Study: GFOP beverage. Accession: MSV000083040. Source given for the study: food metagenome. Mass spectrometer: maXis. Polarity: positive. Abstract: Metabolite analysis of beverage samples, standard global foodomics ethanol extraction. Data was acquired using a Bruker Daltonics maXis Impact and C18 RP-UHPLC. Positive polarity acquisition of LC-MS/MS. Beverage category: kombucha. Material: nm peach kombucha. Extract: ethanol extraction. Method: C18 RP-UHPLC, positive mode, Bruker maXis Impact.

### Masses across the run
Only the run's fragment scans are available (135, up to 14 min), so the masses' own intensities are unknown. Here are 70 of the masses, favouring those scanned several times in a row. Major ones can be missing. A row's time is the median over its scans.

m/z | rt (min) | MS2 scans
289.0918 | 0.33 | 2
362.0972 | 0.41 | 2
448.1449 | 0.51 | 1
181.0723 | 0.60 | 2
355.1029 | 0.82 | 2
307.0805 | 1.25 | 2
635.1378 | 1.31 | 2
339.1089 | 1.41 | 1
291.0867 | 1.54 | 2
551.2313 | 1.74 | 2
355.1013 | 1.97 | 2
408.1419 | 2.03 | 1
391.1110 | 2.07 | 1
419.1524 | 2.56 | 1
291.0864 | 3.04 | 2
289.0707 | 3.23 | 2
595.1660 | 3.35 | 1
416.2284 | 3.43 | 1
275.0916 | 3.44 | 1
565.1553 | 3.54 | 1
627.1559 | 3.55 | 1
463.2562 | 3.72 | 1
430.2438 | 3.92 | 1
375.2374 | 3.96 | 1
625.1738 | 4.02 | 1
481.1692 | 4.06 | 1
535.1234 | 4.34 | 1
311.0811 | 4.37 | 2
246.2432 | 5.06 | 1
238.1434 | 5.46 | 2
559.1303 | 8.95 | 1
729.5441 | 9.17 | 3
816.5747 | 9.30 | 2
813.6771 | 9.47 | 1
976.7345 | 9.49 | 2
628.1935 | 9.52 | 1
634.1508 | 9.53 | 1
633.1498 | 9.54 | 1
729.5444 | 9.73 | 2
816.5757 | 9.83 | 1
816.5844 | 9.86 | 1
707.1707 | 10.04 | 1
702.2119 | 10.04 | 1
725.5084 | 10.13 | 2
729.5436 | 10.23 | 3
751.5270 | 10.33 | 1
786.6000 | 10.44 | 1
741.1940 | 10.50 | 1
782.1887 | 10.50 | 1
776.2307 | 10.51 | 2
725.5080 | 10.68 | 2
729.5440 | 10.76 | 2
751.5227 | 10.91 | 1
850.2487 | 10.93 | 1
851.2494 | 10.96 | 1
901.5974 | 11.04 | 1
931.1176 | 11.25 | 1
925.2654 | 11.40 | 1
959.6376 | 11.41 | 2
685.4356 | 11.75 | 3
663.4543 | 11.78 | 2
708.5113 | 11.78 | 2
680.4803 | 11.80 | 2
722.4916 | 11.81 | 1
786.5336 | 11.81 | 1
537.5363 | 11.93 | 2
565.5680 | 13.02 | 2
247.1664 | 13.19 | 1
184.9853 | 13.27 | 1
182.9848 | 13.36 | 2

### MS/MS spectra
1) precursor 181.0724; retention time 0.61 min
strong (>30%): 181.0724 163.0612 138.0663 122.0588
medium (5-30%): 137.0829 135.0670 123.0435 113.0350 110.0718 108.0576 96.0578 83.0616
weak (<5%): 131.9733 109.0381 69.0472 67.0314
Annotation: Level 2: Theobromine | C7H8N4O2 | [M+H]+ | Cn1cnc2c1c(=O)[nH]c(=O)n2C. Class: Organoheterocyclic compounds > Imidazopyrimidines.
Assigned peaks:
- 110.0718 = C5H8N3+
- 113.0350 = C4H5N2O2+
- 122.0588 = C5H6N4+•
- 135.0670 = C6H7N4+
- 137.0829 = C6H9N4+
- 138.0663 = C6H8N3O+
- 163.0612 = C7H7N4O+
- 181.0724 = C7H9N4O2+ (precursor)

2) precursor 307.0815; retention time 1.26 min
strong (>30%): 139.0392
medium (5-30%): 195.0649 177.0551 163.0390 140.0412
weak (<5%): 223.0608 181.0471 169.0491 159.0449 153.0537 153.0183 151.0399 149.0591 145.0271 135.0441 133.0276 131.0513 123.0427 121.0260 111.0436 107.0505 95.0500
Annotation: C15H14O7, seen as [M+H]+. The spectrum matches Epigallocatechin, Oc1cc(O)c2c(c1)OC(c1cc(O)c(O)c(O)c1)C(O)C2 (MSI level 2). (Phenylpropanoids and polyketides / Flavonoids).
Assigned peaks:
- 95.0500 = C6H7O+
- 111.0436 = C6H7O2+
- 135.0441 = C8H7O2+
- 139.0392 = C7H7O3+
- 149.0591 = C9H9O2+
- 151.0399 = C8H7O3+
- 159.0449 = C10H7O2+
- 163.0390 = C9H7O3+
- 169.0491 = C8H9O4+
- 177.0551 = C10H9O3+
- 195.0649 = C10H11O4+
- 223.0608 = C11H11O5+

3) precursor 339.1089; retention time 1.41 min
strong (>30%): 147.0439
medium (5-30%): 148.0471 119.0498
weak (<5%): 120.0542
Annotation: [M+H]+ of C16H18O8; a weak lead is 4-P-Coumaroylquinic acid, O=C(C=Cc1ccc(O)cc1)OC1C(O)CC(O)(C(=O)O)CC1O or something close to it.
Assigned peaks:
- 119.0498 = C8H7O+
- 147.0439 = C9H7O2+

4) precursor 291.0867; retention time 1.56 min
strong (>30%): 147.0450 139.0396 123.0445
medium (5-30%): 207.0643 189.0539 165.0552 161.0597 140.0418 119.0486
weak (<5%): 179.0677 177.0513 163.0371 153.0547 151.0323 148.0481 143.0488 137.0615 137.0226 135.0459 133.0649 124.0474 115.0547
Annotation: Level 2: epicatechin | C15H14O6 | [M+H]+ | OC1Cc2c(O)cc(O)cc2OC1c1ccc(O)c(O)c1 Ambiguous: 3`,4,4`,5,7-Pentahydroxyflavan (Oc1cc(O)c2c(c1)OC(c1ccc(O)c(O)c1)CC2O) fits too. (Phenylpropanoids and polyketides / Flavonoids).
Assigned peaks:
- 115.0547 = C9H7+
- 119.0486 = C8H7O+
- 123.0445 = C7H7O2+
- 133.0649 = C9H9O+
- 139.0396 = C7H7O3+
- 143.0488 = C10H7O+
- 147.0450 = C9H7O2+
- 153.0547 = C8H9O3+
- 161.0597 = C10H9O2+
- 165.0552 = C9H9O3+

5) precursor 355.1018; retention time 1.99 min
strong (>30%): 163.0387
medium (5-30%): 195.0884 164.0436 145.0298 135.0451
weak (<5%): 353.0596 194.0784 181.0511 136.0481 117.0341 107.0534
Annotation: Likely Chlorogenic Acid, O=C(C=Cc1ccc(O)c(O)c1)OC1CC(O)(C(=O)O)CC(O)C1O (C16H18O9, [M+H]+). Likely class: Cinnamic acids and derivatives.
Assigned peaks:
- 117.0341 = C8H5O+
- 135.0451 = C8H7O2+
- 163.0387 = C9H7O3+ caffeoyl acylium
Structure candidates for C16H18O9 [M+H]+, most likely first:
- Chlorogenic Acid, O=C(C=Cc1ccc(O)c(O)c1)OC1CC(O)(C(=O)O)CC(O)C1O, p=0.87
- Cryptochlorogenic acid, O=C(C=Cc1ccc(O)c(O)c1)OC1C(O)CC(O)(C(=O)O)CC1O, p=0.04
- not listed, p=0.09

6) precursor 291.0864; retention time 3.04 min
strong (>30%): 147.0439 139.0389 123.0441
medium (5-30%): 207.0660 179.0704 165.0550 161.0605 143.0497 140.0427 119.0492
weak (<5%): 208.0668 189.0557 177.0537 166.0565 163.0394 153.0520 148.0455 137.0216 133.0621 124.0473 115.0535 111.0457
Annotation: [M+H]+ of epicatechin (C15H14O6); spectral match. Oc1cc(O)c2c(c1)OC(c1ccc(O)c(O)c1)C(O)C2 Alternative with the same formula: 3`,4,4`,5,7-Pentahydroxyflavan (Oc1cc(O)c2c(c1)OC(c1ccc(O)c(O)c1)CC2O). Class: Phenylpropanoids and polyketides / Flavonoids.
Assigned peaks:
- 115.0535 = C9H7+
- 119.0492 = C8H7O+
- 123.0441 = C7H7O2+
- 139.0389 = C7H7O3+
- 143.0497 = C10H7O+
- 147.0439 = C9H7O2+
- 161.0605 = C10H9O2+
- 163.0394 = C9H7O3+
- 165.0550 = C9H9O3+
- 179.0704 = C10H11O3+
- 189.0557 = C11H9O3+
- 207.0660 = C11H11O4+

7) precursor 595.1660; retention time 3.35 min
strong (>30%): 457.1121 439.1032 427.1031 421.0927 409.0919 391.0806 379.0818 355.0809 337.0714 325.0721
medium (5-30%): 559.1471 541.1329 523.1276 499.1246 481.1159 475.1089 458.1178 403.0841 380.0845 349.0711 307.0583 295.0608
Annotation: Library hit: Vicenin 2; C27H30O15; [M+H]+; O=c1cc(-c2ccc(O)cc2)oc2c(C3OC(CO)C(O)C(O)C3O)c(O)c(C3OC(CO)C(O)C(O)C3O)c(O)c12. Could also be 5,7-dihydroxy-3-(4-hydroxyphenyl)-6,8-bis[3,4,5-trihydroxy-6-(hydroxymethyl)oxan-2-yl]chromen-4-one (O=c1c(-c2ccc(O)cc2)coc2c(C3OC(CO)C(O)C(O)C3O)c(O)c(C3OC(CO)C(O)C(O)C3O)c(O)c12). Compound class: Flavonoids.
Assigned peaks:
- 295.0608 = C17H11O5+
- 325.0721 = C18H13O6+
- 337.0714 = C19H13O6+
- 355.0809 = C19H15O7+
- 427.1031 = C22H19O9+
- 481.1159 = C25H21O10+
- 499.1246 = C25H23O11+
- 559.1471 = C27H27O13+

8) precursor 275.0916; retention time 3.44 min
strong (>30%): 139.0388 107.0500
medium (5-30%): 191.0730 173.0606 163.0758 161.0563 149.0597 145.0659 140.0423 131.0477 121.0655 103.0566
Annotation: [M+H]+, C15H14O5, Oc1ccc(C2Oc3cc(O)cc(O)c3CC2O)cc1, Afzelechin [level 2]. Compound class: Flavonoids.
Assigned peaks:
- 107.0500 = C7H7O+ hydroxybenzyl
- 121.0655 = C8H9O+
- 139.0388 = C7H7O3+
- 145.0659 = C10H9O+
- 149.0597 = C9H9O2+
- 163.0758 = C10H11O2+
- 173.0606 = C11H9O2+

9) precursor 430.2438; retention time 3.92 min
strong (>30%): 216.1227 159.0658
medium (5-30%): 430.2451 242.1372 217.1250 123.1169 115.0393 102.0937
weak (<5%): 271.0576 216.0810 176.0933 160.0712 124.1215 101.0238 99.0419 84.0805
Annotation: Likely COC(=O)CCC(=O)OCCN1C(C)(C)CC(OC(=O)CCC(=O)OC)CC1(C)C (C21H35NO8, [M+H]+). Likely class: Carboxylic acids and derivatives.
Assigned peaks:
- 115.0393 = C5H7O3+
- 123.1169 = C9H15+
- 159.0658 = C7H11O4+
- 216.1227 = C10H18NO4+
- 430.2451 = C21H36NO8+ (precursor)
Structure candidates for C21H35NO8 [M+H]+, most likely first:
- COC(=O)CCC(=O)OCCN1C(C)(C)CC(OC(=O)CCC(=O)OC)CC1(C)C, p=0.78
- not listed, p=0.22

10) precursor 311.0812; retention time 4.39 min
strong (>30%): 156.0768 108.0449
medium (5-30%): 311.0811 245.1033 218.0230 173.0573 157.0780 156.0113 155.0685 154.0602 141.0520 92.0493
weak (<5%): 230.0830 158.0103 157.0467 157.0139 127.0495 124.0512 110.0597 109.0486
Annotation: Likely Sulfadimethoxine, COc1cc(NS(=O)(=O)c2ccc(N)cc2)nc(OC)n1 (C12H14N4O4S, [M+H]+). Likely class: Benzene and substituted derivatives.
Assigned peaks:
- 92.0493 = C6H6N+
- 108.0449 = C6H6NO+
- 156.0113 = C6H6NO2S+
- 156.0768 = C6H10N3O2+
- 218.0230 = C6H8N3O4S+
- 245.1033 = C12H13N4O2+
- 311.0811 = C12H15N4O4S+ (precursor)
Structure candidates for C12H14N4O4S [M+H]+, most likely first:
- Sulfadimethoxine, COc1cc(NS(=O)(=O)c2ccc(N)cc2)nc(OC)n1, p=0.79
- sulphamoprine, COc1cc(OC)nc(NS(=O)(=O)c2ccc(N)cc2)n1, p=0.09
- Sulfadoxine, COc1ncnc(NS(=O)(=O)c2ccc(N)cc2)c1OC, p=0.05
- not listed, p=0.07

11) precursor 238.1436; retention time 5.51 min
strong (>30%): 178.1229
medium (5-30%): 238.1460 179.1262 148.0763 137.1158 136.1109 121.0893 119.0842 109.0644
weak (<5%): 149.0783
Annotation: Ion C13H20NO3+, likely [M+H]+ of C13H19NO3; structure open.
Assigned peaks:
- 109.0644 = C7H9O+
- 148.0763 = C9H10NO+
- 178.1229 = C11H16NO+
- 238.1460 = C13H20NO3+ (precursor)

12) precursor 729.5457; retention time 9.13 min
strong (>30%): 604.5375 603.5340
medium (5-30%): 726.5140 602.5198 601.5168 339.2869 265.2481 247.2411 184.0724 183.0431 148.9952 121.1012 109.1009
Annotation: Ion C41H78O8P+, likely [M+H]+ of C41H77O8P; structure open. Likely class: Glycerophospholipids.
Assigned peaks:
- 109.1009 = C8H13+
- 121.1012 = C9H13+
- 183.0431 = C5H12O5P+
- 603.5340 = C39H71O4+

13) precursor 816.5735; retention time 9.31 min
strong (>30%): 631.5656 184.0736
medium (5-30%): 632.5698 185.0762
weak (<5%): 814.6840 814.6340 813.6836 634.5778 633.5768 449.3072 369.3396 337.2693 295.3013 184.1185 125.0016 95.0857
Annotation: Fragments are those of a phosphatidylserine. Mass fits PS 38:2, C44H82NO10P, as [M+H]+.
Assigned peaks:
- 631.5656 = C41H75O4+

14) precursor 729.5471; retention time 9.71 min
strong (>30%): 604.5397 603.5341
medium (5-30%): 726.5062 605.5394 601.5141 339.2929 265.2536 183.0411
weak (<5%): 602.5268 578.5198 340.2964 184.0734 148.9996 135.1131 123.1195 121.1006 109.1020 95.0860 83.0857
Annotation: Ion C41H78O8P+, likely [M+H]+ of C41H77O8P; structure open. Likely class: Glycerophospholipids.
Assigned peaks:
- 83.0857 = C6H11+
- 109.1020 = C8H13+
- 265.2536 = C18H33O+
- 603.5341 = C39H71O4+

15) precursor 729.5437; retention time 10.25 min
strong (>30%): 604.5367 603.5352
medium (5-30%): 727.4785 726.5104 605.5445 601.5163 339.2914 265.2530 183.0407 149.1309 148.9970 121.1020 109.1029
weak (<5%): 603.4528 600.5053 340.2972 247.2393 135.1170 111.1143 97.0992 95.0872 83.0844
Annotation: Ion C41H78O8P+, likely [M+H]+ of C41H77O8P; structure open. Likely class: Glycerophospholipids.
Assigned peaks:
- 121.1020 = C9H13+
- 135.1170 = C10H15+
- 265.2530 = C18H33O+
- 339.2914 = C21H39O3+
- 603.5352 = C39H71O4+

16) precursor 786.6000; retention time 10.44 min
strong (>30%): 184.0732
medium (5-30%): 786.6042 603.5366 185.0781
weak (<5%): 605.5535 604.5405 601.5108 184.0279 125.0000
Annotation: [M+H]+ of PC 36:2, C44H84NO8P (rule-based lipid annotation).
Assigned peaks:
- 184.0732 = C5H15NO4P+
- 603.5366 = C39H71O4+
- 786.6042 = C44H85NO8P+ (precursor)

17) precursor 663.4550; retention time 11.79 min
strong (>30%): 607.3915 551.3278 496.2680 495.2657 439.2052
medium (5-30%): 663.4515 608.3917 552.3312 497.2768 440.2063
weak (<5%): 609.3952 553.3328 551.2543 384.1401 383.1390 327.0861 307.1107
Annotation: Tris(2,4-di-tert-butylphenyl)phosphate, C42H63O4P, [M+H]+, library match (level 2). SMILES CC(C)(C)c1ccc(OP(=O)(Oc2ccc(C(C)(C)C)cc2C(C)(C)C)Oc2ccc(C(C)(C)C)cc2C(C)(C)C)c(C(C)(C)C)c1. (Organic phosphoric acids and derivatives).
Assigned peaks:
- 439.2052 = C26H32O4P+
- 495.2657 = C30H40O4P+
- 551.3278 = C34H48O4P+
- 607.3915 = C38H56O4P+
- 663.4515 = C42H64O4P+ (precursor)

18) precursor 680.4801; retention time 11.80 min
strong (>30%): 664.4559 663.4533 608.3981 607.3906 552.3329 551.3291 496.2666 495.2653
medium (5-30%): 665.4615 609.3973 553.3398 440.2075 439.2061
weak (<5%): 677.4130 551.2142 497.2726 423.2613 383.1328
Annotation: Appears at about the same time as scan 17, and the two masses fit one molecule, C42H63O4P, as [M+H]+ there and [M+NH4]+ here. Likely Tris(2,4-di-tert-butylphenyl)phosphate, CC(C)(C)c1ccc(OP(=O)(Oc2ccc(C(C)(C)C)cc2C(C)(C)C)Oc2ccc(C(C)(C)C)cc2C(C)(C)C)c(C(C)(C)C)c1 (C42H63O4P, [M+NH4]+). Likely class: Organic phosphoric acids and derivatives.
Assigned peaks:
- 439.2061 = C26H32O4P+
- 495.2653 = C30H40O4P+
- 551.3291 = C34H48O4P+
- 607.3906 = C38H56O4P+
- 608.3981 = C38H57O4P+•
- 663.4533 = C42H64O4P+
Structure candidates for C42H63O4P [M+NH4]+, most likely first:
- Tris(2,4-di-tert-butylphenyl)phosphate, CC(C)(C)c1ccc(OP(=O)(Oc2ccc(C(C)(C)C)cc2C(C)(C)C)Oc2ccc(C(C)(C)C)cc2C(C)(C)C)c(C(C)(C)C)c1, p=0.80
- not listed, p=0.20

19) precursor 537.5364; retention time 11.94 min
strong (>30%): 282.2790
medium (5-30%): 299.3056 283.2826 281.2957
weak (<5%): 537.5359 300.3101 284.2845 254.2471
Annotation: [M+H]+ of C34H68N2O2; a weak lead is N-[2-(hexadecanoylamino)ethyl]hexadecanamide, CCCCCCCCCCCCCCCC(=O)NCCNC(=O)CCCCCCCCCCCCCCC or something close to it. Likely class: Fatty Acyls.
Assigned peaks:
- 281.2957 = C18H37N2+
- 282.2790 = C18H36NO+
- 299.3056 = C18H39N2O+
- 537.5359 = C34H69N2O2+ (precursor)

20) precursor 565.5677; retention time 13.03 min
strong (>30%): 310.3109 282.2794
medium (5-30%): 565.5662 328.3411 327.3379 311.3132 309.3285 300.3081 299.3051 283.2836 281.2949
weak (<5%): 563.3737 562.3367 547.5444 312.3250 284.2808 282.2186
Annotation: Ion C36H73N2O2+, likely [M+H]+ of C36H72N2O2; structure open. Likely class: Fatty Acyls.
Assigned peaks:
- 281.2949 = C18H37N2+
- 282.2794 = C18H36NO+
- 309.3285 = C20H41N2+
- 310.3109 = C20H40NO+
- 327.3379 = C20H43N2O+
- 565.5662 = C36H73N2O2+ (precursor)
Structure candidates for C36H72N2O2 [M+H]+, most likely first:
- N-[2-(hexadecanoylamino)ethyl]octadecanamide, CCCCCCCCCCCCCCCCCC(=O)NCCNC(=O)CCCCCCCCCCCCCCC, p=0.61
- not listed, p=0.39

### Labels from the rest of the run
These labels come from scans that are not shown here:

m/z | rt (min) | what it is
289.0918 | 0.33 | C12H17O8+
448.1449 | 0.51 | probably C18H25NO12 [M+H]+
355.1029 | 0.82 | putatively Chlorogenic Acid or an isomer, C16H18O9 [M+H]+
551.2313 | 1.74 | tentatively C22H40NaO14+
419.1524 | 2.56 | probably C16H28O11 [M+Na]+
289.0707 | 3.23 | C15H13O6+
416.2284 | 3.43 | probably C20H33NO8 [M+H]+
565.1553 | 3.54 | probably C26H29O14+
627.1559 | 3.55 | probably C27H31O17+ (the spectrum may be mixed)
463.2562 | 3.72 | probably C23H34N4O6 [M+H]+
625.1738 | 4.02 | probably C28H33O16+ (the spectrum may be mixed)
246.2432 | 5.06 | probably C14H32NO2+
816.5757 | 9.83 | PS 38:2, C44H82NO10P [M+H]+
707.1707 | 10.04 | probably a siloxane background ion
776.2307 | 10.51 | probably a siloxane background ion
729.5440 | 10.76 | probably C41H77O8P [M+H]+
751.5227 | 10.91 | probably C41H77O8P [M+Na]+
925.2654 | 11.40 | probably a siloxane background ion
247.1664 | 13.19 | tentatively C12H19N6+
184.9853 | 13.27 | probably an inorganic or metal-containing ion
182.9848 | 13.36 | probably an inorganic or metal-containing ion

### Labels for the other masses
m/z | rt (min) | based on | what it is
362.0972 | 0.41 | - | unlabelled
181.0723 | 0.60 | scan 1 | putatively Theobromine, C7H8N4O2 [M+H]+
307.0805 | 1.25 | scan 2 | putatively Epigallocatechin, C15H14O7 [M+H]+
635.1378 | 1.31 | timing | probably [2M+Na]+ of the molecule that gives 307.0805 (putatively Epigallocatechin)
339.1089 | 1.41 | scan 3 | tentatively 4-P-Coumaroylquinic acid or an isomer, C16H18O8 [M+H]+
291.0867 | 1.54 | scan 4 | putatively epicatechin or an isomer, C15H14O6 [M+H]+
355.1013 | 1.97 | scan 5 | likely Chlorogenic Acid, C16H18O9 [M+H]+
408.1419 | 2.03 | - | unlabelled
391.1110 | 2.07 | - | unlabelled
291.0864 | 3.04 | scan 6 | putatively epicatechin or an isomer, C15H14O6 [M+H]+
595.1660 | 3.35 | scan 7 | putatively Vicenin 2 or an isomer, C27H30O15 [M+H]+
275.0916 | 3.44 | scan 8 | putatively Afzelechin, C15H14O5 [M+H]+
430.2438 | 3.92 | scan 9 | likely COC(=O)CCC(=O)OCCN1C(C)(C)CC(OC(=O)CCC(=O)OC)CC1(C)C, C21H35NO8 [M+H]+, usually a lab contaminant
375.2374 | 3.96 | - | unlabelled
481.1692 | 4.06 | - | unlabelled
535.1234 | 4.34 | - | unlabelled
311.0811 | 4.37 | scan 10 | likely Sulfadimethoxine, C12H14N4O4S [M+H]+, often an added standard
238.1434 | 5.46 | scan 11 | probably C13H19NO3 [M+H]+
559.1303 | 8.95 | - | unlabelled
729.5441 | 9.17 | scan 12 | probably C41H77O8P [M+H]+
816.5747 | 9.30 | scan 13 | PS 38:2, C44H82NO10P [M+H]+
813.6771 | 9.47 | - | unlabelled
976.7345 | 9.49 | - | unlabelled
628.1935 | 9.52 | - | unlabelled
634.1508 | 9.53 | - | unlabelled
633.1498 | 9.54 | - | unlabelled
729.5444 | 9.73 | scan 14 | probably C41H77O8P [M+H]+
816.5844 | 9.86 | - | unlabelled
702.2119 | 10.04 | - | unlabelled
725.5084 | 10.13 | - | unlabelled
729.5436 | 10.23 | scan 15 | probably C41H77O8P [M+H]+
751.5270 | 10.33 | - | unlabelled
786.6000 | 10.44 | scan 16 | PC 36:2, C44H84NO8P [M+H]+
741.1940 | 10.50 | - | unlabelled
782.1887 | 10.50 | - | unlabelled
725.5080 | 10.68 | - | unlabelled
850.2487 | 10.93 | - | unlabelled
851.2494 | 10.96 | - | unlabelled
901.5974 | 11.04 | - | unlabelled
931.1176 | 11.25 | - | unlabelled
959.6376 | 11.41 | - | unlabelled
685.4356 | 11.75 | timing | probably [M+Na]+ of the molecule that gives 663.4543 (putatively Tris(2,4-di-tert-butylphenyl)phosphate), usually a lab contaminant
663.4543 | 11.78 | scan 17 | putatively Tris(2,4-di-tert-butylphenyl)phosphate, C42H63O4P [M+H]+, usually a lab contaminant
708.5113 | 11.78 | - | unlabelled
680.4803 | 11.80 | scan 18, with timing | probably [M+NH4]+ of the molecule that gives 663.4543 (putatively Tris(2,4-di-tert-butylphenyl)phosphate), usually a lab contaminant
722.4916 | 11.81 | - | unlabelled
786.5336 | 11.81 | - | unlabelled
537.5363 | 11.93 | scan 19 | tentatively N-[2-(hexadecanoylamino)ethyl]hexadecanamide or an isomer, C34H68N2O2 [M+H]+, usually a lab contaminant
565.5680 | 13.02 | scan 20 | probably C36H72N2O2 [M+H]+

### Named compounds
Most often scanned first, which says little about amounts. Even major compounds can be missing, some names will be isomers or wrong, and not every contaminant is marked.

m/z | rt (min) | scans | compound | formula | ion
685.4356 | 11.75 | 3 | putatively Tris(2,4-di-tert-butylphenyl)phosphate, usually a lab contaminant | C42H63O4P | probably [M+Na]+
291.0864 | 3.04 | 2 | putatively epicatechin or an isomer | C15H14O6 | [M+H]+
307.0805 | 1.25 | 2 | putatively Epigallocatechin | C15H14O7 | [M+H]+
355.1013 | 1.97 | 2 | likely Chlorogenic Acid | C16H18O9 | [M+H]+
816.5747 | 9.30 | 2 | PS 38:2 | C44H82NO10P | [M+H]+
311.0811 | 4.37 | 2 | likely Sulfadimethoxine, often an added standard | C12H14N4O4S | [M+H]+
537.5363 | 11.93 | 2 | tentatively N-[2-(hexadecanoylamino)ethyl]hexadecanamide or an isomer, usually a lab contaminant | C34H68N2O2 | [M+H]+
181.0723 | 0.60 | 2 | putatively Theobromine | C7H8N4O2 | [M+H]+
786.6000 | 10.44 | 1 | PC 36:2 | C44H84NO8P | [M+H]+
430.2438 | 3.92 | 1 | likely COC(=O)CCC(=O)OCCN1C(C)(C)CC(OC(=O)CCC(=O)OC)CC1(C)C, usually a lab contaminant | C21H35NO8 | [M+H]+
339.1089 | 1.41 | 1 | tentatively 4-P-Coumaroylquinic acid or an isomer | C16H18O8 | [M+H]+
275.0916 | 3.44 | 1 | putatively Afzelechin | C15H14O5 | [M+H]+
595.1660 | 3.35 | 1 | putatively Vicenin 2 or an isomer | C27H30O15 | [M+H]+